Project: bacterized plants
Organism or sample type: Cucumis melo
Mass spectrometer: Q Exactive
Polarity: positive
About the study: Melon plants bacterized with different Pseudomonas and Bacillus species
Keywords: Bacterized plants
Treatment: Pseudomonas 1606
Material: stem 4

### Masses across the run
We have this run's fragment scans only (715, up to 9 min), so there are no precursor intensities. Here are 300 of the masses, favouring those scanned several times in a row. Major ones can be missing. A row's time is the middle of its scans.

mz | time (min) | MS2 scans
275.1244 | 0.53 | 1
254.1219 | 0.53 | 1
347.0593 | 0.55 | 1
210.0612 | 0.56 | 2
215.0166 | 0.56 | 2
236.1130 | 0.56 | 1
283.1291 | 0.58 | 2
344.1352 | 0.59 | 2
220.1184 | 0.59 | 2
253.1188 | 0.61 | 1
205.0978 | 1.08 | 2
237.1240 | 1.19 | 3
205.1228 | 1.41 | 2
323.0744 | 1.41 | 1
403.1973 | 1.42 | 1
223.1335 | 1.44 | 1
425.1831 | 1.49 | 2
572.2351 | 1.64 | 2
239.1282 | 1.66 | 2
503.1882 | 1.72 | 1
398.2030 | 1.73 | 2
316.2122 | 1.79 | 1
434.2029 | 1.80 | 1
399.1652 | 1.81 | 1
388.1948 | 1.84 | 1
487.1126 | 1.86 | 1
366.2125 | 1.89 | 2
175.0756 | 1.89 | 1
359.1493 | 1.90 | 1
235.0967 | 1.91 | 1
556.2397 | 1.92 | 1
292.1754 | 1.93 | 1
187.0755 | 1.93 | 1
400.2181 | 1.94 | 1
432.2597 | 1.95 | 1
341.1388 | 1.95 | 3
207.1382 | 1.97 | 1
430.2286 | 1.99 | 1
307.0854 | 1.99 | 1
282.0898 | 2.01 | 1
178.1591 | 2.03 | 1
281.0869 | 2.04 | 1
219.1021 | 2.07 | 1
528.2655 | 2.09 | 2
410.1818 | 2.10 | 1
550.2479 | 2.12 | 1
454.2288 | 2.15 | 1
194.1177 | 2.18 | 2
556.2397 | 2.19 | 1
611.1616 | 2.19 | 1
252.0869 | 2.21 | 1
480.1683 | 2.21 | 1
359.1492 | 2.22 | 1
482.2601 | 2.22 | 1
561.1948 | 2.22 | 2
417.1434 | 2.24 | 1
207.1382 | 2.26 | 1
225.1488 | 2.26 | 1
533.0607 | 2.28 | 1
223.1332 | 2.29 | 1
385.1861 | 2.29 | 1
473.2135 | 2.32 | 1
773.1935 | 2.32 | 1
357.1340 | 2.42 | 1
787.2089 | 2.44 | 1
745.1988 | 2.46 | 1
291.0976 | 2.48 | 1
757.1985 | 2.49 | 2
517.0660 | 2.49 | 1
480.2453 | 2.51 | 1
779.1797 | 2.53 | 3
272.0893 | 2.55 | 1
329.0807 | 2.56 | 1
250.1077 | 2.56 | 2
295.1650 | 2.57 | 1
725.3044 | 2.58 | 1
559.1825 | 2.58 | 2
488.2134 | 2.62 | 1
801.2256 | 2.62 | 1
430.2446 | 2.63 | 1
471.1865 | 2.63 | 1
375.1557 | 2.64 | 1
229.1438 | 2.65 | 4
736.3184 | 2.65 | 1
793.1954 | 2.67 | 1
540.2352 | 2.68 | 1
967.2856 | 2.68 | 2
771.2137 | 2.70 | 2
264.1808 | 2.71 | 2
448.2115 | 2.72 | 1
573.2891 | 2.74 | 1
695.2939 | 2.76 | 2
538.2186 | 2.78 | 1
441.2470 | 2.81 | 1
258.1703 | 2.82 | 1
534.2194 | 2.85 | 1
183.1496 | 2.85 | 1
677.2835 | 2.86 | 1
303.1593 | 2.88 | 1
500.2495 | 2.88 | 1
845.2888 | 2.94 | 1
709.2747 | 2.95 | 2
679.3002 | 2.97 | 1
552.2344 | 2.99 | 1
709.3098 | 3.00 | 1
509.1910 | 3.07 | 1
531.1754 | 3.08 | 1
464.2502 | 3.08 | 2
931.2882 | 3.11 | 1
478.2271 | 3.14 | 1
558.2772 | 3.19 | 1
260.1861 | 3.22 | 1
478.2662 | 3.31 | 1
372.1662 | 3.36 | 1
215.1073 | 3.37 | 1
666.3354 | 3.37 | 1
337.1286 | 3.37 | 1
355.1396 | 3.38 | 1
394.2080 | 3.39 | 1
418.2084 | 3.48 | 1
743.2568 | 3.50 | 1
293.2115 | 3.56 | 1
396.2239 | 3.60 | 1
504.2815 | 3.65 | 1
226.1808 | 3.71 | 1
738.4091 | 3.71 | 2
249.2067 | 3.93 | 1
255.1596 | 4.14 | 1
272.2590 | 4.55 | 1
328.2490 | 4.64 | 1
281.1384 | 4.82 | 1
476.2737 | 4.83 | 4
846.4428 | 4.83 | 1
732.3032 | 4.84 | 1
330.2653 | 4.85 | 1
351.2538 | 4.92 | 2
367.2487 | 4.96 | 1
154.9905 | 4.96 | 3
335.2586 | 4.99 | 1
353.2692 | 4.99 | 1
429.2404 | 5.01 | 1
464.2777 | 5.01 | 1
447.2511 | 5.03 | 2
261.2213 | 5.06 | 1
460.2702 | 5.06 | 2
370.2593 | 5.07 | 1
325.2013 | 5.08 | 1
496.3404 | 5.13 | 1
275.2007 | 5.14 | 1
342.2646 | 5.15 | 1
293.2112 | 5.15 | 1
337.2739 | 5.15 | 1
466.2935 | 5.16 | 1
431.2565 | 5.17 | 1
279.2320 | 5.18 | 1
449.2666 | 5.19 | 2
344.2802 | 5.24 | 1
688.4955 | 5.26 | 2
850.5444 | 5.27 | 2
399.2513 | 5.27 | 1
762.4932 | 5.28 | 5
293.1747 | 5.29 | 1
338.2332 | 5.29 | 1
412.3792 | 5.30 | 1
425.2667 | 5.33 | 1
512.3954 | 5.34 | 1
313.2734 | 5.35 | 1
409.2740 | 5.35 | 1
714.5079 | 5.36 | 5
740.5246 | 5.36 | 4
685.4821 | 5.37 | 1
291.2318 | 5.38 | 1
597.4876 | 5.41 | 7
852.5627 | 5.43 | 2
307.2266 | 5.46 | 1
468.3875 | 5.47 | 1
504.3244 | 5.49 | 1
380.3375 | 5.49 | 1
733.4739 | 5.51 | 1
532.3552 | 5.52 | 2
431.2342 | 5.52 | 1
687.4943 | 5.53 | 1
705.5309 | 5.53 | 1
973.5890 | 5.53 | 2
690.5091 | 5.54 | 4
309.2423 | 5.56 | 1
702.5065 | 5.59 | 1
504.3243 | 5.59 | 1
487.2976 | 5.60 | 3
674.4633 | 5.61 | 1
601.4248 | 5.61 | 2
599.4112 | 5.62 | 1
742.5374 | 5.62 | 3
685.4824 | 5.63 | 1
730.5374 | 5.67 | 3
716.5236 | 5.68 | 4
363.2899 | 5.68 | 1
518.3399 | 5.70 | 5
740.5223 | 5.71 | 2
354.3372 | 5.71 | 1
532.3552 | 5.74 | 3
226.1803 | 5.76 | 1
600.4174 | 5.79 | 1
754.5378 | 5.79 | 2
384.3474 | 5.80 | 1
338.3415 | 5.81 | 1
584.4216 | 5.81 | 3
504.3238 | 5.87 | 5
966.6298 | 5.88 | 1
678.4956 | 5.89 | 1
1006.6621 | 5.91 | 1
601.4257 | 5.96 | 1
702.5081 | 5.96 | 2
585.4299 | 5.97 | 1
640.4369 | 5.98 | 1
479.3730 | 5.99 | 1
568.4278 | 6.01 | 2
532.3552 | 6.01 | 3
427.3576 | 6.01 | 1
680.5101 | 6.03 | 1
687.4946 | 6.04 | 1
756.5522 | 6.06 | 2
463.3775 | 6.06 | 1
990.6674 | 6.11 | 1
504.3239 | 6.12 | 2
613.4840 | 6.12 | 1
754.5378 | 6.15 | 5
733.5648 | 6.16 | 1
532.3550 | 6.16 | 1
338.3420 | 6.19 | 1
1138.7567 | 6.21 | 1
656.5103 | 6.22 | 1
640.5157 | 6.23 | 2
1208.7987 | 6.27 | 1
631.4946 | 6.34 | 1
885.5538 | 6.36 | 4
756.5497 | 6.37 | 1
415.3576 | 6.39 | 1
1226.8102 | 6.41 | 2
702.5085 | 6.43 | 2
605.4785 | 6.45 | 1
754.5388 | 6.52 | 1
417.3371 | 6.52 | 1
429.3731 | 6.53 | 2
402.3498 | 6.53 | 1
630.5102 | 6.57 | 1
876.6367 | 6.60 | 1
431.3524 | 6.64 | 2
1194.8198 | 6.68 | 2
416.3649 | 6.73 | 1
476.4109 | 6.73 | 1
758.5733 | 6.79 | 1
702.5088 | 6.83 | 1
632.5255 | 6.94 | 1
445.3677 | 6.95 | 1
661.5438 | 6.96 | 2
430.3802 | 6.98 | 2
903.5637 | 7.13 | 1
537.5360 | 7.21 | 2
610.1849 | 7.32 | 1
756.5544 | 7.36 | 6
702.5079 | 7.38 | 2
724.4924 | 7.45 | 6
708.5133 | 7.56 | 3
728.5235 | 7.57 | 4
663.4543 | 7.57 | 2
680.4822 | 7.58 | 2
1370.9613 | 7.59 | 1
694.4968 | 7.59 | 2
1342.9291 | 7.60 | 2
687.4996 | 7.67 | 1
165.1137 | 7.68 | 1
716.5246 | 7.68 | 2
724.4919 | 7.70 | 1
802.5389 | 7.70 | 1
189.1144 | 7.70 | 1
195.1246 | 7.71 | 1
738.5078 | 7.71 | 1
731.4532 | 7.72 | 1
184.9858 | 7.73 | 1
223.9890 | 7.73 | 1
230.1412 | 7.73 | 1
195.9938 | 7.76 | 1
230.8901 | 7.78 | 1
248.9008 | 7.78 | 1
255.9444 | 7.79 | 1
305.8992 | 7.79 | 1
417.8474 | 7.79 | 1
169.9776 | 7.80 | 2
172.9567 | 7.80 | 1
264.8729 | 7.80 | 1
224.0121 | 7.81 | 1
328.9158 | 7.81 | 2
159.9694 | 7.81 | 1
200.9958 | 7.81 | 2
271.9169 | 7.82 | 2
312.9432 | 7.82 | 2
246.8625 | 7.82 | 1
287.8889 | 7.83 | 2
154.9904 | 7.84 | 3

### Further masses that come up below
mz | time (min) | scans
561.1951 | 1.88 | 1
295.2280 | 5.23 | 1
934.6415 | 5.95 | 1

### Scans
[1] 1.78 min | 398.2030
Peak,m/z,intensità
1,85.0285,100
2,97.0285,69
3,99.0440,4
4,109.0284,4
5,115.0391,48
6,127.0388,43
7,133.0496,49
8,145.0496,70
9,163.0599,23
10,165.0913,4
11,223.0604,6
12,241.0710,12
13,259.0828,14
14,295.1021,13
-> Tentatively C=C(C)CCOC1OC(COC2OCC(O)C(O)C2O)C(O)C(O)C1O or a related isomer (C16H28O10, [M+NH4]+). Estimated probability 0.52. Class: Fatty Acyls.
Annotated peaks: 295.1021 = C11H19O9+; 163.0599 = C6H11O5+; 145.0496 = C6H9O4+; 133.0496 = C5H9O4+; 127.0388 = C6H7O3+; 115.0391 = C5H7O3+; 109.0284 = C6H5O2+; 97.0285 = C5H5O2+; 85.0285 = C4H5O2+
Chance of each structure for C16H28O10 [M+NH4]+: C=C(C)CCOC1OC(COC2OCC(O)C(O)C2O)C(O)C(O)C1O: 8%; C=C(C)CCOC1OC(COC2OC(CO)C(O)C2O)C(O)C(O)C1O: 5%; CCC=CCOC1OC(COC2OCC(O)C(O)C2O)C(O)C(O)C1O: 5%; not listed: 82%

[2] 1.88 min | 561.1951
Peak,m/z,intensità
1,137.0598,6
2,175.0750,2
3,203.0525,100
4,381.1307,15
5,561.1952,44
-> [M+Na]+ of C26H34O12; probably Tanegoside (Not validated), COc1cc(C2OCC(C(OC3OC(CO)C(O)C(O)C3O)c3ccc(O)c(OC)c3)C2CO)ccc1O or a near isomer. Estimated probability 0.86. Class: Lignan glycosides.
Annotated peaks: 561.1952 = precursor; 381.1307 = C20H22NaO6+; 203.0525 = C6H12NaO6+; 137.0598 = C8H9O2+
Chance of each structure for C26H34O12 [M+Na]+: Tanegoside (Not validated), COc1cc(C2OCC(C(OC3OC(CO)C(O)C(O)C3O)c3ccc(O)c(OC)c3)C2CO)ccc1O: 18%; not listed: 82%

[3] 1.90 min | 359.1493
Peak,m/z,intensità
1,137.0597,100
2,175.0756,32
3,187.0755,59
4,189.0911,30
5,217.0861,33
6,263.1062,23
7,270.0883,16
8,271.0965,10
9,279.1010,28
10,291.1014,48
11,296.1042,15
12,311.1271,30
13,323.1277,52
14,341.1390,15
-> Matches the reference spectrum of pinoresinol. Formula C20H22O6, ion [M+H]+, structure COc1cc(C2OCC3C(c4ccc(O)c(OC)c4)OCC23)ccc1O. Compound class: Lignans, neolignans and related compounds / Furanoid lignans.
Annotated peaks: 341.1390 = C20H21O5+ (loss of H2O); 323.1277 = C20H19O4+ (loss of 2 H2O); 311.1271 = C19H19O4+ (loss of CH4O2); 296.1042 = C18H16O4+•; 291.1014 = C19H15O3+; 279.1010 = C18H15O3+; 271.0965 = C16H15O4+ (loss of C4H8O2); 270.0883 = C16H14O4+•; 263.1062 = C18H15O2+; 217.0861 = C13H13O3+; 189.0911 = C12H13O2+; 187.0755 = C12H11O2+; 175.0756 = C11H11O2+; 137.0597 = C8H9O2+

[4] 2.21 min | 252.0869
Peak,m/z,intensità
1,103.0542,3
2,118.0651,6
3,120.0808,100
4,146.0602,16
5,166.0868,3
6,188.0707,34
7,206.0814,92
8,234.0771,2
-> Likely n-carboxyacetyl-d-phenylalanine, O=C(O)CC(=O)NC(Cc1ccccc1)C(=O)O (C12H13NO5, [M+H]+). Estimated probability 0.75. Class: Carboxylic acids and derivatives.
Annotated peaks: 206.0814 = C11H12NO3+ (loss of CH2O2); 188.0707 = C11H10NO2+ (loss of CH2O2 + H2O); 146.0602 = C9H8NO+; 120.0808 = C8H10N+ phenylalanine immonium; 118.0651 = C8H8N+
Chance of each structure for C12H13NO5 [M+H]+: n-carboxyacetyl-d-phenylalanine, O=C(O)CC(=O)NC(Cc1ccccc1)C(=O)O: 75%; not listed: 25%

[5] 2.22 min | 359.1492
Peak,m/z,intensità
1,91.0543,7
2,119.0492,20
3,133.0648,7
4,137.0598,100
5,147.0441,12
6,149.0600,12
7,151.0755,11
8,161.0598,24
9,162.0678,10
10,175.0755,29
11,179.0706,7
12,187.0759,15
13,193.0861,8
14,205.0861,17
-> Tentatively COc1cc(C(O)C(CO)Oc2ccc(C=CCO)cc2OC)ccc1O (C20H24O7, [M+H-H2O]+). Estimated probability 0.59.
Annotated peaks: 205.0861 = C12H13O3+; 193.0861 = C11H13O3+; 187.0759 = C12H11O2+; 179.0706 = C10H11O3+; 175.0755 = C11H11O2+; 161.0598 = C10H9O2+; 151.0755 = C9H11O2+; 149.0600 = C9H9O2+; 147.0441 = C9H7O2+; 137.0598 = C8H9O2+; 133.0648 = C9H9O+; 119.0492 = C8H7O+; 91.0543 = C7H7+
Chance of each structure for C20H24O7 [M+H-H2O]+: COc1cc(C(O)C(CO)Oc2ccc(C=CCO)cc2OC)ccc1O: 59%; not listed: 41%

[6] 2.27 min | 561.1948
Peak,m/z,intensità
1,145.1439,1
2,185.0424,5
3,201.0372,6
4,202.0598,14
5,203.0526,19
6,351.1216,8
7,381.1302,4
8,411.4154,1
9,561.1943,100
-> Tentatively COc1cc(C(OC2OC(CO)C(O)C(O)C2O)C(CO)Oc2ccc(C=CCO)cc2OC)ccc1O or a related isomer (C26H34O12, [M+Na]+). Estimated probability 0.53. Class: Organooxygen compounds.
Annotated peaks: 561.1943 = precursor; 381.1302 = C20H22NaO6+; 351.1216 = C19H20NaO5+; 203.0526 = C6H12NaO6+; 202.0598 = C10H11NaO3+•; 201.0372 = C6H10NaO6+; 185.0424 = C6H10NaO5+
Chance of each structure for C26H34O12 [M+Na]+: COc1cc(C(OC2OC(CO)C(O)C(O)C2O)C(CO)Oc2ccc(C=CCO)cc2OC)ccc1O: 23%; COc1ccc(C(OC2OC(CO)C(O)C(O)C2O)C(CO)Oc2ccc(C=CCO)cc2OC)cc1O: 10%; Citrusin A, COc1cc(C=CCO)ccc1OC(CO)C(O)c1ccc(OC2OC(CO)C(O)C(O)C2O)c(OC)c1: 6%; COc1cc(C(O)C(COC2OC(CO)C(O)C(O)C2O)Oc2ccc(C=CCO)cc2OC)ccc1O: 5%; not listed: 56%

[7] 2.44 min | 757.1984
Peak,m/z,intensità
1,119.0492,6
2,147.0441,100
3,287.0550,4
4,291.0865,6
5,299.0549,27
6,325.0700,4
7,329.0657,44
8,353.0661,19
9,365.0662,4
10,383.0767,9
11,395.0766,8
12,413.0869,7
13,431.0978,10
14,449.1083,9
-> C36H36O18, [M+H]+: Isoorientin-2''-O-(6'''-(E)-P-coumaroyl)-glucoside or an isomer (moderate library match). O=C(C=Cc1ccc(O)cc1)OCC1OC(OC2C(c3c(O)cc4oc(-c5ccc(O)c(O)c5)cc(=O)c4c3O)OC(CO)C(O)C2O)C(O)C(O)C1O. Class: Phenylpropanoids and polyketides / Flavonoids.
Annotated peaks: 449.1083 = C21H21O11+; 413.0869 = C21H17O9+; 383.0767 = C20H15O8+; 353.0661 = C19H13O7+; 329.0657 = C17H13O7+; 299.0549 = C16H11O6+; 291.0865 = C15H15O6+; 287.0550 = C15H11O6+; 147.0441 = C9H7O2+

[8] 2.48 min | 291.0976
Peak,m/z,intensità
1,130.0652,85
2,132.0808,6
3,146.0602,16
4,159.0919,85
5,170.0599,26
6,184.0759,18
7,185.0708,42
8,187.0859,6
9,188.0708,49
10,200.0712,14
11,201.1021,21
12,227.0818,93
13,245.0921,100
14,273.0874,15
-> Tentatively Malonyltryptophan, O=C(O)CC(=O)NC(Cc1c[nH]c2ccccc12)C(=O)O (C14H14N2O5, [M+H]+). Estimated probability 0.68. Class: Carboxylic acids and derivatives.
Annotated peaks: 273.0874 = C14H13N2O4+ (loss of H2O); 245.0921 = C13H13N2O3+ (loss of CH2O2); 227.0818 = C13H11N2O2+ (loss of CH2O2 + H2O); 201.1021 = C12H13N2O+ (loss of C2H2O4); 200.0712 = C12H10NO2+ (loss of C2H5NO3); 188.0708 = C11H10NO2+; 187.0859 = C11H11N2O+; 185.0708 = C11H9N2O+; 184.0759 = C12H10NO+; 170.0599 = C11H8NO+; 159.0919 = C10H11N2+; 146.0602 = C9H8NO+; 132.0808 = C9H10N+; 130.0652 = C9H8N+
Chance of each structure for C14H14N2O5 [M+H]+: Malonyltryptophan, O=C(O)CC(=O)NC(Cc1c[nH]c2ccccc12)C(=O)O: 68%; not listed: 32%

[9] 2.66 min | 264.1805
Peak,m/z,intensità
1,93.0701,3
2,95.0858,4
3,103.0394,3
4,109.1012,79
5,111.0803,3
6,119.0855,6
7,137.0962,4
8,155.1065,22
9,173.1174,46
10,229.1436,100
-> A weak lead: MG 9:1;O, C12H22O5, [M+NH4]+. Estimated probability 0.57.
Annotated peaks: 229.1436 = C12H21O4+ (loss of H2O + NH3); 173.1174 = C9H17O3+ (loss of C3H9NO2); 155.1065 = C9H15O2+; 119.0855 = C9H11+; 109.1012 = C8H13+

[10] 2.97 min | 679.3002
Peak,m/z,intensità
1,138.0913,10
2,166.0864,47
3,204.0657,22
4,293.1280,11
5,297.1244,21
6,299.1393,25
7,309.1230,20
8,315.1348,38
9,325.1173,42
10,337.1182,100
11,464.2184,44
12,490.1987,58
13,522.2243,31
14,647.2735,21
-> Tentatively Hv-NCC-1, COC(=O)C1C(=O)c2c([nH]c(Cc3[nH]c(C=O)c(C)c3CCO)c2C)C1c1[nH]c(CC2NC(=O)C(C(O)CO)=C2C)c(C)c1CCC(=O)O (C35H42N4O10, [M+H]+). Estimated probability 0.54. Class: Tetrapyrroles and derivatives.
Annotated peaks: 647.2735 = C34H39N4O9+ (loss of CH4O); 522.2243 = C28H32N3O7+; 490.1987 = C27H28N3O6+; 464.2184 = C26H30N3O5+; 337.1182 = C19H17N2O4+; 325.1173 = C18H17N2O4+; 315.1348 = C17H19N2O4+; 309.1230 = C18H17N2O3+; 299.1393 = C17H19N2O3+; 297.1244 = C17H17N2O3+; 293.1280 = C18H17N2O2+; 204.0657 = C11H10NO3+; 166.0864 = C9H12NO2+; 138.0913 = C8H12NO+
Chance of each structure for C35H42N4O10 [M+H]+: Hv-NCC-1, COC(=O)C1C(=O)c2c([nH]c(Cc3[nH]c(C=O)c(C)c3CCO)c2C)C1c1[nH]c(CC2NC(=O)C(C(O)CO)=C2C)c(C)c1CCC(=O)O: 54%; not listed: 46%

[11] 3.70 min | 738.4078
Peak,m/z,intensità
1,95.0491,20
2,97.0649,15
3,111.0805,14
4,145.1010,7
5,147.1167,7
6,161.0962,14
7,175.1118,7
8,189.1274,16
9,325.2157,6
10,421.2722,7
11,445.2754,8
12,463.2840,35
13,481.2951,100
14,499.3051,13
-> Level 3: C38H56O13 | [M+NH4]+ | Cucurbitacin B 2-O-beta-D-glucoside or isomer | C1(O)C(OC2CC3C(=CCC4C3(C)C(=O)CC3(C)C(C(C)(O)C(=O)C=CC(C)(C)OC(C)=O)C(O)CC43C)C(C)(C)C2=O)OC(CO)C(O)C1O.
Annotated peaks: 481.2951 = C30H41O5+; 421.2722 = C28H37O3+; 325.2157 = C22H29O2+; 189.1274 = C13H17O+; 175.1118 = C12H15O+; 161.0962 = C11H13O+; 147.1167 = C11H15+; 145.1010 = C11H13+; 111.0805 = C7H11O+; 97.0649 = C6H9O+; 95.0491 = C6H7O+

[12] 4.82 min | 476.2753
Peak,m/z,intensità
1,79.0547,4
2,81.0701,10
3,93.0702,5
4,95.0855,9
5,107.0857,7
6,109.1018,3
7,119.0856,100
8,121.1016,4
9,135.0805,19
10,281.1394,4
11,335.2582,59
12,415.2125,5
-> lysophosphatidylethanolamine; LPE 18:3; C23H42NO7P; [M+H]+.
Annotated peaks: 335.2582 = C21H35O3+; 135.0805 = C9H11O+; 119.0856 = C9H11+; 107.0857 = C8H11+; 95.0855 = C7H11+; 93.0702 = C7H9+; 81.0701 = C6H9+; 79.0547 = C6H7+

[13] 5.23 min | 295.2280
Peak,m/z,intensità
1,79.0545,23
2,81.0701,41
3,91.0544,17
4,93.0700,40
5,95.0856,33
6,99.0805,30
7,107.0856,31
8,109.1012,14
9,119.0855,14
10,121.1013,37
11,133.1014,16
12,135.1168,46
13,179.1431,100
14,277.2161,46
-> C18H30O3, seen as [M+H]+: FA 18:3;O. Class: fatty acid.
Annotated peaks: 277.2161 = C18H29O2+ (loss of H2O); 179.1431 = C12H19O+; 135.1168 = C10H15+; 133.1014 = C10H13+; 121.1013 = C9H13+; 119.0855 = C9H11+; 109.1012 = C8H13+; 107.0856 = C8H11+; 99.0805 = C6H11O+; 95.0856 = C7H11+; 93.0700 = C7H9+; 91.0544 = C7H7+; 81.0701 = C6H9+; 79.0545 = C6H7+

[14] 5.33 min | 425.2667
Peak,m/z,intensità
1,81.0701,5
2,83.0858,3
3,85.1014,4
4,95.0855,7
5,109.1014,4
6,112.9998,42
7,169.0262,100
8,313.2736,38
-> Tentatively CCCCCCCCCCCCCCCC(=O)OCC(O)COP(=O)(O)OC or a related isomer (C20H41O7P, [M+H]+). Estimated probability 0.62. Class: Glycerophospholipids.
Annotated peaks: 313.2736 = C19H37O3+; 169.0262 = C4H10O5P+; 112.9998 = CH6O4P+; 95.0855 = C7H11+; 85.1014 = C6H13+; 81.0701 = C6H9+

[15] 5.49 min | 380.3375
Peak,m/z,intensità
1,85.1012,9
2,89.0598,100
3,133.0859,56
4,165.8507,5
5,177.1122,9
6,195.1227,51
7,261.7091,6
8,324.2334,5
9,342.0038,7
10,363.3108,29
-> [M+NH4]+ of C20H42O5; probably 3,6,9,12-Tetraoxatetracosan-1-ol, CCCCCCCCCCCCOCCOCCOCCOCCO or a near isomer. Estimated probability 0.81. Class: Organooxygen compounds.
Annotated peaks: 363.3108 = C20H43O5+ (loss of NH3); 195.1227 = C8H19O5+; 85.1012 = C6H13+

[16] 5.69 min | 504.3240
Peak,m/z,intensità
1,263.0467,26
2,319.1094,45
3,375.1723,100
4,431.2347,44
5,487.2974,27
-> Tentatively CC(C)(C)c1cc2c(c(C(C)(C)C)c1)OP(=O)(O)Oc1c(cc(C(C)(C)C)cc1C(C)(C)C)C2 (C29H43O4P, [M+NH4]+). Estimated probability 0.63.
Annotated peaks: 487.2974 = C29H44O4P+ (loss of NH3); 431.2347 = C25H36O4P+ (loss of C4H11N); 375.1723 = C21H28O4P+; 319.1094 = C17H20O4P+; 263.0467 = C13H12O4P+
Chance of each structure for C29H43O4P [M+NH4]+: CC(C)(C)c1cc2c(c(C(C)(C)C)c1)OP(=O)(O)Oc1c(cc(C(C)(C)C)cc1C(C)(C)C)C2: 63%; not listed: 37%

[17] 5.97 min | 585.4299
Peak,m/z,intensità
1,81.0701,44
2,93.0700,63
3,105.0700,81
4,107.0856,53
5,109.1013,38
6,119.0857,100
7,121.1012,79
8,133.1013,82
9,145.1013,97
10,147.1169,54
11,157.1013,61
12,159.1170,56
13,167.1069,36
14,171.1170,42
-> Level 3: C40H56O3 | [M+H]+ | Antheraxanthin or isomer | CC(C=CC=C(C)C=CC1=C(C)CC(O)CC1(C)C)=CC=CC=C(C)C=CC=C(C)C=CC12OC1(C)CC(O)CC2(C)C.
Annotated peaks: 171.1170 = C13H15+; 159.1170 = C12H15+; 157.1013 = C12H13+; 147.1169 = C11H15+; 145.1013 = C11H13+; 133.1013 = C10H13+; 121.1012 = C9H13+; 119.0857 = C9H11+; 109.1013 = C8H13+; 107.0856 = C8H11+; 105.0700 = C8H9+; 93.0700 = C7H9+

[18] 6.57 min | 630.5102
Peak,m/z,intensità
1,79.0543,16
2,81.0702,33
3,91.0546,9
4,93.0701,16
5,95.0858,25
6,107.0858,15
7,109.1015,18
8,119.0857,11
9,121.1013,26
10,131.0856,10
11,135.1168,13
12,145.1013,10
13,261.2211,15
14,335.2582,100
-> Lipid: DG 18:3_18:3 (C39H64O5, [M+NH4]+).
Annotated peaks: 335.2582 = C21H35O3+; 261.2211 = C18H29O+; 145.1013 = C11H13+; 135.1168 = C10H15+; 131.0856 = C10H11+; 121.1013 = C9H13+; 119.0857 = C9H11+; 109.1015 = C8H13+; 107.0858 = C8H11+; 95.0858 = C7H11+; 93.0701 = C7H9+; 91.0546 = C7H7+; 81.0702 = C6H9+; 79.0543 = C6H7+

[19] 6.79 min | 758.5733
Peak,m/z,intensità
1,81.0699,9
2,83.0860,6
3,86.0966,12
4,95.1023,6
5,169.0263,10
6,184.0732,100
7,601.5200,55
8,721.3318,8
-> [M+H]+ of PC 34:2, C42H80NO8P (rule-based lipid annotation).
Annotated peaks: 601.5200 = C39H69O4+; 184.0732 = C5H15NO4P+; 169.0263 = C4H10O5P+; 86.0966 = C5H12N+; 83.0860 = C6H11+; 81.0699 = C6H9+

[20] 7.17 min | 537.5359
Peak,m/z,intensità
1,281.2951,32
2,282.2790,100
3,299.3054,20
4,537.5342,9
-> [M+H]+ of C34H68N2O2; probably N-[2-(hexadecanoylamino)ethyl]hexadecanamide, CCCCCCCCCCCCCCCC(=O)NCCNC(=O)CCCCCCCCCCCCCCC or a near isomer. Estimated probability 0.73. Class: Fatty Acyls.
Annotated peaks: 537.5342 = precursor; 299.3054 = C18H39N2O+; 282.2790 = C18H36NO+; 281.2951 = C18H37N2+

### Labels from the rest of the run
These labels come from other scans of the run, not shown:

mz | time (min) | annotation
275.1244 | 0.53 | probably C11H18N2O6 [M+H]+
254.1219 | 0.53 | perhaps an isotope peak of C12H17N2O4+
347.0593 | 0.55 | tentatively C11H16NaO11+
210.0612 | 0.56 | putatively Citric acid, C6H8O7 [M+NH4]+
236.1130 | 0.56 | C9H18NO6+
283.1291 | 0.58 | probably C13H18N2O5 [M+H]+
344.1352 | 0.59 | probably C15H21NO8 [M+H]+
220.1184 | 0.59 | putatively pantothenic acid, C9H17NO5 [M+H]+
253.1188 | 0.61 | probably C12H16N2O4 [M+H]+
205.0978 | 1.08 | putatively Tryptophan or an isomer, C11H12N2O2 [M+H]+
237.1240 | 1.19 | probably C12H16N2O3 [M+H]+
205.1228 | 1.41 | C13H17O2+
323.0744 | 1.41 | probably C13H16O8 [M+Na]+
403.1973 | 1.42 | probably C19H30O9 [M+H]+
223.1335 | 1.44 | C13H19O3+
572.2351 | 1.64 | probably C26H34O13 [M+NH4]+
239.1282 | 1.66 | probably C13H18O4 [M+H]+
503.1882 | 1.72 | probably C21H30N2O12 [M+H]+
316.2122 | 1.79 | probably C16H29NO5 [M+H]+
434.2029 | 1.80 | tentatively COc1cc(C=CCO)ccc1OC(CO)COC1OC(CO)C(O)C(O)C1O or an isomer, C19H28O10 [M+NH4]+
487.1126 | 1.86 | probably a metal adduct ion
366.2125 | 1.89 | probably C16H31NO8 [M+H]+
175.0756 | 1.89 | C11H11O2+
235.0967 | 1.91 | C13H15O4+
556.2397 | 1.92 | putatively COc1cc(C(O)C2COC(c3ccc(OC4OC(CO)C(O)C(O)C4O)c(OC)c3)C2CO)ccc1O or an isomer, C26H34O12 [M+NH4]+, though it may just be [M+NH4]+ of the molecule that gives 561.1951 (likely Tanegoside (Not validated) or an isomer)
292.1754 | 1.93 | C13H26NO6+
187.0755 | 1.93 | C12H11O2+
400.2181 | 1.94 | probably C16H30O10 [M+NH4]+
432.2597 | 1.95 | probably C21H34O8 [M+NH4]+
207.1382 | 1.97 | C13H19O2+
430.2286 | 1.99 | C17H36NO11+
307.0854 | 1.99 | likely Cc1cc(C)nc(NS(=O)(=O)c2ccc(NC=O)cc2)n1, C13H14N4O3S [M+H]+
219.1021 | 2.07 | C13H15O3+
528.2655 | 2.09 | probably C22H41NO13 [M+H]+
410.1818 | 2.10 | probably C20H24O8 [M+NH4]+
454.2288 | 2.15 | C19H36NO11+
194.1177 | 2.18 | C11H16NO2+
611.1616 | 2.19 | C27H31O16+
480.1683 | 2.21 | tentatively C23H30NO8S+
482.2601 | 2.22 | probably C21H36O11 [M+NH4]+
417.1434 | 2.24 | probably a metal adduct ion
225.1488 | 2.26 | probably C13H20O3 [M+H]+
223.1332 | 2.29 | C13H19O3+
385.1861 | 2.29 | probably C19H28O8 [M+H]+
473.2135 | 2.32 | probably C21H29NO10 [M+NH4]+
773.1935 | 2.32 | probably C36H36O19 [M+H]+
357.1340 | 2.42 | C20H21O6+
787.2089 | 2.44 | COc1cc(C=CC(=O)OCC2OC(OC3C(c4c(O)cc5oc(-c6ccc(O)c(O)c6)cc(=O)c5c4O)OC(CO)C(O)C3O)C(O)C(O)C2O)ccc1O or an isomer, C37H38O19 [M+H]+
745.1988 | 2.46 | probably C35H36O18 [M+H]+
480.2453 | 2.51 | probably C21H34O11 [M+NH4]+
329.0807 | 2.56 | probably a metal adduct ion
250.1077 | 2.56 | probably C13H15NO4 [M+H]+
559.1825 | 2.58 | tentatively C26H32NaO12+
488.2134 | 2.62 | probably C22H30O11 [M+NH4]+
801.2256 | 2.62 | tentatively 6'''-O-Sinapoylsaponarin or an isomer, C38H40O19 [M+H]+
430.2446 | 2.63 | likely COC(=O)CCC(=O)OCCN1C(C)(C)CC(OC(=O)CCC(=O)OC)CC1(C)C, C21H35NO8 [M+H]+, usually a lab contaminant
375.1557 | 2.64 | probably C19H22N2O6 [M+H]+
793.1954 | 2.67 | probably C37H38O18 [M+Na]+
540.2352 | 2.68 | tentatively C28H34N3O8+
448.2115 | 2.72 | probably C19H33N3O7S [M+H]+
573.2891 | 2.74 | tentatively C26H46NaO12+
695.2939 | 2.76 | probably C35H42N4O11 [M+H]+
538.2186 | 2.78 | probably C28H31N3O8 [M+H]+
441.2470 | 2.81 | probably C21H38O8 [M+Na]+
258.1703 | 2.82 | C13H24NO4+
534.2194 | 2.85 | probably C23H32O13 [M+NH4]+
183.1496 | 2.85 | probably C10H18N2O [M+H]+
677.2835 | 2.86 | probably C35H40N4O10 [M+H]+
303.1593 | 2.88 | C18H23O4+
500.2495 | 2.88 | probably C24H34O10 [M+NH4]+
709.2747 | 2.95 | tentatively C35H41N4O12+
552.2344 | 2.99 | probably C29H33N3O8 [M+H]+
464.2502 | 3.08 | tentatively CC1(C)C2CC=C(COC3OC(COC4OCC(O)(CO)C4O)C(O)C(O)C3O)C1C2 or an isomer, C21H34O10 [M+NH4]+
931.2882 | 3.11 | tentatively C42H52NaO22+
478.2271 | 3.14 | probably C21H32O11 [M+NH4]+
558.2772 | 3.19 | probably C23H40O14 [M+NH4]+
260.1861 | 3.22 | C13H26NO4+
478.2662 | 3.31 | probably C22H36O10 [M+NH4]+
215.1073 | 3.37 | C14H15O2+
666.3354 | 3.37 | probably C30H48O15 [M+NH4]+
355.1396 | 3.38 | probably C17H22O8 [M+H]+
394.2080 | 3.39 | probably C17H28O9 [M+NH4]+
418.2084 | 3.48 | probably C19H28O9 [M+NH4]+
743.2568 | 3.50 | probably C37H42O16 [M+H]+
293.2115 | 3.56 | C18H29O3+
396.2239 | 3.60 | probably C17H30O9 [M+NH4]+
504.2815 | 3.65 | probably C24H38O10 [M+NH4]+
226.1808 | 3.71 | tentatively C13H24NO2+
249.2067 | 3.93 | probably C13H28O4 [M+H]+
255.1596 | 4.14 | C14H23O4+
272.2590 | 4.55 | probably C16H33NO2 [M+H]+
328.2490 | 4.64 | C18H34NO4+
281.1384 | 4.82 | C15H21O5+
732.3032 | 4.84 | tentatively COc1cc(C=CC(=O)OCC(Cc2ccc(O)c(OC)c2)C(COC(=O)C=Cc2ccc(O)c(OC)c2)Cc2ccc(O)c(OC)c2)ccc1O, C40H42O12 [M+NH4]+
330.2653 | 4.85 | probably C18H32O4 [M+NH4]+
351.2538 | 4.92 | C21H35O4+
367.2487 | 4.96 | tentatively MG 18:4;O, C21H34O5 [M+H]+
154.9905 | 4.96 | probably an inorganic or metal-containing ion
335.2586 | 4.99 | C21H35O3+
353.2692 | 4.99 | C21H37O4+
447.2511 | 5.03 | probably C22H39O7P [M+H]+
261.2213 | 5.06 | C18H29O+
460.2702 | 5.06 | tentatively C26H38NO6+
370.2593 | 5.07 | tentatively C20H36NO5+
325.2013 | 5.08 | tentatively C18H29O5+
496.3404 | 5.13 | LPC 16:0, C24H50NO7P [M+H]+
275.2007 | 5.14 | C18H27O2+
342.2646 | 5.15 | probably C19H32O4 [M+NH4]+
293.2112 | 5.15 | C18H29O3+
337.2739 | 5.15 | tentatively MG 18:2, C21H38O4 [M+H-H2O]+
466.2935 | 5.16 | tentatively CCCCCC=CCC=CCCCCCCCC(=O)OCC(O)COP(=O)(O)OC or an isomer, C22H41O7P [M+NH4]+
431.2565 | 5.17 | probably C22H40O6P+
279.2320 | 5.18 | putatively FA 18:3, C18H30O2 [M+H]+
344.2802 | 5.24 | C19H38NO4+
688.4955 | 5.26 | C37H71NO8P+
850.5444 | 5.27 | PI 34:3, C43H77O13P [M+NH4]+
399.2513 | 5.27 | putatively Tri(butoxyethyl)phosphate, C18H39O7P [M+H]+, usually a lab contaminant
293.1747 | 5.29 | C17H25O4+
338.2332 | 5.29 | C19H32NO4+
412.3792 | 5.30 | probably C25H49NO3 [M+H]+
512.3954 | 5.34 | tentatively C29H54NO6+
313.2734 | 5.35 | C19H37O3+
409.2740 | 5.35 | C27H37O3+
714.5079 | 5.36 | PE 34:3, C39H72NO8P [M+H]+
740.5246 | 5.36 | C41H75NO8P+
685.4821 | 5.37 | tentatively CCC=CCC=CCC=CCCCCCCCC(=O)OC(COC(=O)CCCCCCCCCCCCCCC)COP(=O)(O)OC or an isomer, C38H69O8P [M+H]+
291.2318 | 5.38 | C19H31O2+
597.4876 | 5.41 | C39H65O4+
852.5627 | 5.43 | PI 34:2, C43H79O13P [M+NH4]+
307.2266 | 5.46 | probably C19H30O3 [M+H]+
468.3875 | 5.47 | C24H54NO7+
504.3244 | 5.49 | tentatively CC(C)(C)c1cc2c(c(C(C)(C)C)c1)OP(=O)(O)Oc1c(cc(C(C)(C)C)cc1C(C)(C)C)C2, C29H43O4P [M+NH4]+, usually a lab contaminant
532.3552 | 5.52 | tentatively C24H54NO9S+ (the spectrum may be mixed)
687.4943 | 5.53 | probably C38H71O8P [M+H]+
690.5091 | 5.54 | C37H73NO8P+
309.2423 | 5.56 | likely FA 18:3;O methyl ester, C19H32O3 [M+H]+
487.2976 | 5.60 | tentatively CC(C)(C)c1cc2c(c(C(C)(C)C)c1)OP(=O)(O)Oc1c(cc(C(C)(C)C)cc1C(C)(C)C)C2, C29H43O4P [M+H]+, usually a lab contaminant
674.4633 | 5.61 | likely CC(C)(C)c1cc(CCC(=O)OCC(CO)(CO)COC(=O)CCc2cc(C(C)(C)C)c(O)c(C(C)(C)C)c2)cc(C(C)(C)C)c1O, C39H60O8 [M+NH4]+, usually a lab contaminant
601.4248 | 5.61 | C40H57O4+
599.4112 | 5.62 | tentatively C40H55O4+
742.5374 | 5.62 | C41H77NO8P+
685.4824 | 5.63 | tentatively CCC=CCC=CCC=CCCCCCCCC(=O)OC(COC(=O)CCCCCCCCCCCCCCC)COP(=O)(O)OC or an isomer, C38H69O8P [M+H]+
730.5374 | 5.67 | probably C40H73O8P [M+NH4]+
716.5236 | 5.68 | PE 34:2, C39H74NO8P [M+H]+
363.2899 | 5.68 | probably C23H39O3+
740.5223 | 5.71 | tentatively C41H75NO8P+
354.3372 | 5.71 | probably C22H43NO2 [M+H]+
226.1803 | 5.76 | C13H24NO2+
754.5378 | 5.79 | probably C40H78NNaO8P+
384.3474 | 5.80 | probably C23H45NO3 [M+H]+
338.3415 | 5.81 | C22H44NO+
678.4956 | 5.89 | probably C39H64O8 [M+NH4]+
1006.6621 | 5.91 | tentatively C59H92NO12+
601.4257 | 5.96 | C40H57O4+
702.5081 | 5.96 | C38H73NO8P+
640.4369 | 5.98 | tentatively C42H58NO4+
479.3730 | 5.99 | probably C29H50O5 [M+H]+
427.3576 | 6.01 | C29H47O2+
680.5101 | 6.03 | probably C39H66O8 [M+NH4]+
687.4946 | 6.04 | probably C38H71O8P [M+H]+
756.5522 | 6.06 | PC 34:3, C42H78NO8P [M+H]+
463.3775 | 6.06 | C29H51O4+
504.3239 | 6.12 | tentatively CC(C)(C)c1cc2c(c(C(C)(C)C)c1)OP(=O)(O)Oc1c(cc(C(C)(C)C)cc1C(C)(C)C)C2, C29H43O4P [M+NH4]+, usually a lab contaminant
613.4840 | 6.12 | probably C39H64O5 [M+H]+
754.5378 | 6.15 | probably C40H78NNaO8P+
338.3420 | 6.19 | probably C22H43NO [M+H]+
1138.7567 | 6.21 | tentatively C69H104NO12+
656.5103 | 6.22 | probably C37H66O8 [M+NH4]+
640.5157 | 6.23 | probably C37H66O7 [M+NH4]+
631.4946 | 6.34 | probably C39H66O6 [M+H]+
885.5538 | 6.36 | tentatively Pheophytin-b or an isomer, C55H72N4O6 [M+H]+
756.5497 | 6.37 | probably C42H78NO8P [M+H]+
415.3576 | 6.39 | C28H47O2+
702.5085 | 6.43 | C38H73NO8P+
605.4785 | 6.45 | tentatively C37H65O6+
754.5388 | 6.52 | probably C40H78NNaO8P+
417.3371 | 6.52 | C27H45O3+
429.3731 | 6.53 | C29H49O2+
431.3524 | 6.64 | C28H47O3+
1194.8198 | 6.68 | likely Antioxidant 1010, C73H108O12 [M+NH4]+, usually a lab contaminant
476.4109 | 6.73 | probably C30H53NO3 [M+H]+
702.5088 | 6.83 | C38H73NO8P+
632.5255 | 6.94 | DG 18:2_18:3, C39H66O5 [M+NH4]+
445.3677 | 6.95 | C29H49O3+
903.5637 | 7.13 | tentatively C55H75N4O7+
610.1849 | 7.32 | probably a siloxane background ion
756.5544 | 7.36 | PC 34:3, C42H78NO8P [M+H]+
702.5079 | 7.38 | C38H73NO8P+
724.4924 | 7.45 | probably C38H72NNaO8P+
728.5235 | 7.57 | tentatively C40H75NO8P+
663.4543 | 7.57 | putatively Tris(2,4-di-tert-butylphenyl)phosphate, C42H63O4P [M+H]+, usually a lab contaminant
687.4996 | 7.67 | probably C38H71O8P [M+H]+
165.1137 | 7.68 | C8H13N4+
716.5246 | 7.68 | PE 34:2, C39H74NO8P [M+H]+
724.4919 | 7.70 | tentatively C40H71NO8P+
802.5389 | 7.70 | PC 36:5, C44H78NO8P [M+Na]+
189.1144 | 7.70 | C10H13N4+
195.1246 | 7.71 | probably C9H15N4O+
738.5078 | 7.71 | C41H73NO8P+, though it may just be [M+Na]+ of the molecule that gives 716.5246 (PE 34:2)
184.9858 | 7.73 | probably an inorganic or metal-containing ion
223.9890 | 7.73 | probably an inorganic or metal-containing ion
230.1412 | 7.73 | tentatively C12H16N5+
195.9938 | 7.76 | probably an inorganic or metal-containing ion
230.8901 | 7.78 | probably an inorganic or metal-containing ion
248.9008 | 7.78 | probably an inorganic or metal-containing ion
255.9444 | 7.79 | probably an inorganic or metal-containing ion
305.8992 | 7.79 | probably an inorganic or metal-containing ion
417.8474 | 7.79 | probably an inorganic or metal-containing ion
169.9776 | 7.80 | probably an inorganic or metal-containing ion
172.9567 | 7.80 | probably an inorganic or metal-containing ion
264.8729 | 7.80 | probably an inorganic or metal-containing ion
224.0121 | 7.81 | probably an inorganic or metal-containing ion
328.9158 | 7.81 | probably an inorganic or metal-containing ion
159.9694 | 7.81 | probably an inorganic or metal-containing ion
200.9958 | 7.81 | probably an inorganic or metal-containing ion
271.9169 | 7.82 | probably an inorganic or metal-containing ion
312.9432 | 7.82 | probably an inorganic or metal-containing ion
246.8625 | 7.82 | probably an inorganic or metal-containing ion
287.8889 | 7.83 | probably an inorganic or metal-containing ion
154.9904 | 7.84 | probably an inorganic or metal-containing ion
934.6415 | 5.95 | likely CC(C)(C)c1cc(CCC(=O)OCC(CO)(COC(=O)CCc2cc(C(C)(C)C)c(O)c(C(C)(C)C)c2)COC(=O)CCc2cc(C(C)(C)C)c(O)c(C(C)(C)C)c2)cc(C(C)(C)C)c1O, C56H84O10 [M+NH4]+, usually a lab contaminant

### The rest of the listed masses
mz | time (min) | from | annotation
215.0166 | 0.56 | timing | probably [M+Na]+ of the molecule that gives 210.0612 (putatively Citric acid)
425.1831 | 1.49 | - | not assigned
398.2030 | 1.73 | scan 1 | tentatively C=C(C)CCOC1OC(COC2OCC(O)C(O)C2O)C(O)C(O)C1O or an isomer, C16H28O10 [M+NH4]+
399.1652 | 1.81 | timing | probably [M+H-H2O]+ of the molecule that gives 434.2029 (tentatively COc1cc(C=CCO)ccc1OC(CO)COC1OC(CO)C(O)C(O)C1O or an isomer)
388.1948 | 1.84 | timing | probably [M+Na]+ of the molecule that gives 366.2125 (C16H31NO8)
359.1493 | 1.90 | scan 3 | putatively pinoresinol, C20H22O6 [M+H]+
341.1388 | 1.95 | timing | probably [M+H-H2O]+ of the molecule that gives 359.1493 (putatively pinoresinol)
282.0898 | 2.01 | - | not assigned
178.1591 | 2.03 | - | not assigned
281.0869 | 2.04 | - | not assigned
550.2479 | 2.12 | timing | probably [M+Na]+ of the molecule that gives 528.2655 (C22H41NO13)
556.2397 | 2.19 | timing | probably [M+NH4]+ of the molecule that gives 561.1948 (C26H34O12)
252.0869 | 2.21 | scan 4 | likely n-carboxyacetyl-d-phenylalanine, C12H13NO5 [M+H]+
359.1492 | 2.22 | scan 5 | tentatively COc1cc(C(O)C(CO)Oc2ccc(C=CCO)cc2OC)ccc1O, C20H24O7 [M+H-H2O]+
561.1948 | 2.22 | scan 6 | tentatively COc1cc(C(OC2OC(CO)C(O)C(O)C2O)C(CO)Oc2ccc(C=CCO)cc2OC)ccc1O or an isomer, C26H34O12 [M+Na]+
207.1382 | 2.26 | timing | probably [M+H-H2O]+ of the molecule that gives 225.1488 (C13H20O3)
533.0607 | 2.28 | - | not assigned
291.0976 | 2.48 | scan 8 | tentatively Malonyltryptophan, C14H14N2O5 [M+H]+
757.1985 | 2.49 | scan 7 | tentatively Isoorientin-2''-O-(6'''-(E)-P-coumaroyl)-glucoside or an isomer, C36H36O18 [M+H]+
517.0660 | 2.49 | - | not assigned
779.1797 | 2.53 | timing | probably [M+Na]+ of the molecule that gives 757.1985 (C36H36O18)
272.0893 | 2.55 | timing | probably [M+Na]+ of the molecule that gives 250.1077 (C13H15NO4)
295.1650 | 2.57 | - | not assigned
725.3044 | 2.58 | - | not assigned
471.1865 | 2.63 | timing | probably [M+H]+ of the molecule that gives 488.2134 (C22H30O11)
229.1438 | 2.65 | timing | probably [M+H-H2O]+ of the molecule that gives 264.1808 (tentatively MG 9:1;O)
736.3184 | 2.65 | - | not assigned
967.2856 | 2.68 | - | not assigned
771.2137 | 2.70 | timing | probably [M+H]+ of the molecule that gives 793.1954 (C37H38O18)
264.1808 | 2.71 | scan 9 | tentatively MG 9:1;O, C12H22O5 [M+NH4]+
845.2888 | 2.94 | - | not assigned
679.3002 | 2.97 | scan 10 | tentatively Hv-NCC-1, C35H42N4O10 [M+H]+
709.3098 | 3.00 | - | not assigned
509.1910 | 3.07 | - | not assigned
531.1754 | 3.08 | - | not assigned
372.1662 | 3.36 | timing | probably [M+NH4]+ of the molecule that gives 355.1396 (C17H22O8)
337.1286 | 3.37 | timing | probably [M+H-H2O]+ of the molecule that gives 355.1396 (C17H22O8)
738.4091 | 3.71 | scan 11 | tentatively Cucurbitacin B 2-O-beta-D-glucoside or an isomer, C38H56O13 [M+NH4]+
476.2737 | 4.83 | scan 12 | LPE 18:3, C23H42NO7P [M+H]+
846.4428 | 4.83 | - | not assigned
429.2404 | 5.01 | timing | probably [M+H-H2O]+ of the molecule that gives 447.2511 (C22H39O7P)
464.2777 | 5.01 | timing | probably [M+NH4]+ of the molecule that gives 447.2511 (C22H39O7P)
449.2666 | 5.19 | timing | probably [M+H]+ of the molecule that gives 466.2935 (tentatively CCCCCC=CCC=CCCCCCCCC(=O)OCC(O)COP(=O)(O)OC or an isomer)
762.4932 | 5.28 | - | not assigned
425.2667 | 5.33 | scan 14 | tentatively CCCCCCCCCCCCCCCC(=O)OCC(O)COP(=O)(O)OC or an isomer, C20H41O7P [M+H]+
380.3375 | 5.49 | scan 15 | likely 3,6,9,12-Tetraoxatetracosan-1-ol or an isomer, C20H42O5 [M+NH4]+, usually a lab contaminant
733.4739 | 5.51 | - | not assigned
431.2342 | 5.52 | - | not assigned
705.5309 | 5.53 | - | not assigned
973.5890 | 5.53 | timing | probably [2M+H]+ of the molecule that gives 487.2976 (C29H43O4P), usually a lab contaminant
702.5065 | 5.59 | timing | probably [M+NH4]+ of the molecule that gives 685.4824 (C38H69O8P)
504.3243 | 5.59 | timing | probably [M+NH4]+ of the molecule that gives 487.2976 (C29H43O4P), usually a lab contaminant
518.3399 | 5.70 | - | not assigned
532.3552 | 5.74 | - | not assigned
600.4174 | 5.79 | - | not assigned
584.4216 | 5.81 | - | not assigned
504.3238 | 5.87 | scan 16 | tentatively CC(C)(C)c1cc2c(c(C(C)(C)C)c1)OP(=O)(O)Oc1c(cc(C(C)(C)C)cc1C(C)(C)C)C2, C29H43O4P [M+NH4]+, usually a lab contaminant
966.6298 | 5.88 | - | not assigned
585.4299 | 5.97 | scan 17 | tentatively Antheraxanthin or an isomer, C40H56O3 [M+H]+
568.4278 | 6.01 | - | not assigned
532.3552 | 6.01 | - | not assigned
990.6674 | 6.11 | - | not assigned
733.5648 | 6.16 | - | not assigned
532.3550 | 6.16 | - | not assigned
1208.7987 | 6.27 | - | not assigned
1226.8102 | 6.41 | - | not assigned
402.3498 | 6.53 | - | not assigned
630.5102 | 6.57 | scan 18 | DG 18:3_18:3, C39H64O5 [M+NH4]+
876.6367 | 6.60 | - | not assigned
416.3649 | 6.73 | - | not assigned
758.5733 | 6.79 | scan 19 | PC 34:2, C42H80NO8P [M+H]+
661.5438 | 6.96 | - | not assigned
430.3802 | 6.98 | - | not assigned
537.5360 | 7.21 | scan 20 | likely N-[2-(hexadecanoylamino)ethyl]hexadecanamide or an isomer, C34H68N2O2 [M+H]+, usually a lab contaminant
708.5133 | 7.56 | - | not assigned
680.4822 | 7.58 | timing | probably [M+NH4]+ of the molecule that gives 663.4543 (putatively Tris(2,4-di-tert-butylphenyl)phosphate), usually a lab contaminant
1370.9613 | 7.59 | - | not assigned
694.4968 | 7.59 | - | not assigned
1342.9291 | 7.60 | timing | probably [2M+NH4]+ of the molecule that gives 663.4543 (putatively Tris(2,4-di-tert-butylphenyl)phosphate), usually a lab contaminant
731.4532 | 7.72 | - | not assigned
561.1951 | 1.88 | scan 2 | likely Tanegoside (Not validated) or an isomer, C26H34O12 [M+Na]+
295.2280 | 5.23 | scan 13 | putatively FA 18:3;O, C18H30O3 [M+H]+

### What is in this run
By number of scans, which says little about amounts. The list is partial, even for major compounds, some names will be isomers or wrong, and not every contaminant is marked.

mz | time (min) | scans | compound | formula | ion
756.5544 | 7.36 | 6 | PC 34:3 | C42H78NO8P | [M+H]+
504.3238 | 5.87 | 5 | tentatively CC(C)(C)c1cc2c(c(C(C)(C)C)c1)OP(=O)(O)Oc1c(cc(C(C)(C)C)cc1C(C)(C)C)C2, usually a lab contaminant | C29H43O4P | [M+NH4]+
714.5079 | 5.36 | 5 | PE 34:3 | C39H72NO8P | [M+H]+
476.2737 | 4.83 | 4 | LPE 18:3 | C23H42NO7P | [M+H]+
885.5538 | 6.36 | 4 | tentatively Pheophytin-b or an isomer | C55H72N4O6 | [M+H]+
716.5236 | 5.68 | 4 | PE 34:2 | C39H74NO8P | [M+H]+
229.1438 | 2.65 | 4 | tentatively MG 9:1;O | C12H22O5 | probably [M+H-H2O]+
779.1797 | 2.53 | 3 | tentatively Isoorientin-2''-O-(6'''-(E)-P-coumaroyl)-glucoside or an isomer | C36H36O18 | probably [M+Na]+
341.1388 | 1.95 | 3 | putatively pinoresinol | C20H22O6 | probably [M+H-H2O]+
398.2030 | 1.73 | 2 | tentatively C=C(C)CCOC1OC(COC2OCC(O)C(O)C2O)C(O)C(O)C1O or an isomer | C16H28O10 | [M+NH4]+
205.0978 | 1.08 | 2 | putatively Tryptophan or an isomer | C11H12N2O2 | [M+H]+
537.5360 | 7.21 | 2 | likely N-[2-(hexadecanoylamino)ethyl]hexadecanamide or an isomer, usually a lab contaminant | C34H68N2O2 | [M+H]+
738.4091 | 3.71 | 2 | tentatively Cucurbitacin B 2-O-beta-D-glucoside or an isomer | C38H56O13 | [M+NH4]+
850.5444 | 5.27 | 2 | PI 34:3 | C43H77O13P | [M+NH4]+
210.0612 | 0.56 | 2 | putatively Citric acid | C6H8O7 | [M+NH4]+
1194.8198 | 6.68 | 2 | likely Antioxidant 1010, usually a lab contaminant | C73H108O12 | [M+NH4]+
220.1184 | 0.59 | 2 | putatively pantothenic acid | C9H17NO5 | [M+H]+
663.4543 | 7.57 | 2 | putatively Tris(2,4-di-tert-butylphenyl)phosphate, usually a lab contaminant | C42H63O4P | [M+H]+
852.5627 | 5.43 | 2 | PI 34:2 | C43H79O13P | [M+NH4]+
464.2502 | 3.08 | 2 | tentatively CC1(C)C2CC=C(COC3OC(COC4OCC(O)(CO)C4O)C(O)C(O)C3O)C1C2 or an isomer | C21H34O10 | [M+NH4]+
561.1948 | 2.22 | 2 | tentatively COc1cc(C(OC2OC(CO)C(O)C(O)C2O)C(CO)Oc2ccc(C=CCO)cc2OC)ccc1O or an isomer | C26H34O12 | [M+Na]+
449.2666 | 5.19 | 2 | tentatively CCCCCC=CCC=CCCCCCCCC(=O)OCC(O)COP(=O)(O)OC or an isomer | C22H41O7P | probably [M+H]+
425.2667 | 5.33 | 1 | tentatively CCCCCCCCCCCCCCCC(=O)OCC(O)COP(=O)(O)OC or an isomer | C20H41O7P | [M+H]+
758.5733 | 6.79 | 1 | PC 34:2 | C42H80NO8P | [M+H]+
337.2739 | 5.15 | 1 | tentatively MG 18:2 | C21H38O4 | [M+H-H2O]+
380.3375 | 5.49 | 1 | likely 3,6,9,12-Tetraoxatetracosan-1-ol or an isomer, usually a lab contaminant | C20H42O5 | [M+NH4]+
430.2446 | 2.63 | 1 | likely COC(=O)CCC(=O)OCCN1C(C)(C)CC(OC(=O)CCC(=O)OC)CC1(C)C, usually a lab contaminant | C21H35NO8 | [M+H]+
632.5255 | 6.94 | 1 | DG 18:2_18:3 | C39H66O5 | [M+NH4]+
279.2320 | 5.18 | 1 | putatively FA 18:3 | C18H30O2 | [M+H]+
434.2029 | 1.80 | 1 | tentatively COc1cc(C=CCO)ccc1OC(CO)COC1OC(CO)C(O)C(O)C1O or an isomer | C19H28O10 | [M+NH4]+
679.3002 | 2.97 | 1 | tentatively Hv-NCC-1 | C35H42N4O10 | [M+H]+
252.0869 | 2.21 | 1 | likely n-carboxyacetyl-d-phenylalanine | C12H13NO5 | [M+H]+
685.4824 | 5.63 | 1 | tentatively CCC=CCC=CCC=CCCCCCCCC(=O)OC(COC(=O)CCCCCCCCCCCCCCC)COP(=O)(O)OC or an isomer | C38H69O8P | [M+H]+
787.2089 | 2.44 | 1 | COc1cc(C=CC(=O)OCC2OC(OC3C(c4c(O)cc5oc(-c6ccc(O)c(O)c6)cc(=O)c5c4O)OC(CO)C(O)C3O)C(O)C(O)C2O)ccc1O or an isomer | C37H38O19 | [M+H]+
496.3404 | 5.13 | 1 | LPC 16:0 | C24H50NO7P | [M+H]+
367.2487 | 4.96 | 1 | tentatively MG 18:4;O | C21H34O5 | [M+H]+
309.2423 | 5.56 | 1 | likely FA 18:3;O methyl ester | C19H32O3 | [M+H]+
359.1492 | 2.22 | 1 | tentatively COc1cc(C(O)C(CO)Oc2ccc(C=CCO)cc2OC)ccc1O | C20H24O7 | [M+H-H2O]+
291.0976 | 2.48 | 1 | tentatively Malonyltryptophan | C14H14N2O5 | [M+H]+
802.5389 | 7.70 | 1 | PC 36:5 | C44H78NO8P | [M+Na]+
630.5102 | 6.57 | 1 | DG 18:3_18:3 | C39H64O5 | [M+NH4]+
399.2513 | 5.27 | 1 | putatively Tri(butoxyethyl)phosphate, usually a lab contaminant | C18H39O7P | [M+H]+
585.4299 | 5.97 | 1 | tentatively Antheraxanthin or an isomer | C40H56O3 | [M+H]+
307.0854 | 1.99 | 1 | likely Cc1cc(C)nc(NS(=O)(=O)c2ccc(NC=O)cc2)n1 | C13H14N4O3S | [M+H]+
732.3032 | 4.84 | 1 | tentatively COc1cc(C=CC(=O)OCC(Cc2ccc(O)c(OC)c2)C(COC(=O)C=Cc2ccc(O)c(OC)c2)Cc2ccc(O)c(OC)c2)ccc1O | C40H42O12 | [M+NH4]+
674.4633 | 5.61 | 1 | likely CC(C)(C)c1cc(CCC(=O)OCC(CO)(CO)COC(=O)CCc2cc(C(C)(C)C)c(O)c(C(C)(C)C)c2)cc(C(C)(C)C)c1O, usually a lab contaminant | C39H60O8 | [M+NH4]+
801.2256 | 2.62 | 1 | tentatively 6'''-O-Sinapoylsaponarin or an isomer | C38H40O19 | [M+H]+
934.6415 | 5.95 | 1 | likely CC(C)(C)c1cc(CCC(=O)OCC(CO)(COC(=O)CCc2cc(C(C)(C)C)c(O)c(C(C)(C)C)c2)COC(=O)CCc2cc(C(C)(C)C)c(O)c(C(C)(C)C)c2)cc(C(C)(C)C)c1O, usually a lab contaminant | C56H84O10 | [M+NH4]+
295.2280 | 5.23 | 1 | putatively FA 18:3;O | C18H30O3 | [M+H]+
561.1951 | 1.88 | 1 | likely Tanegoside (Not validated) or an isomer | C26H34O12 | [M+Na]+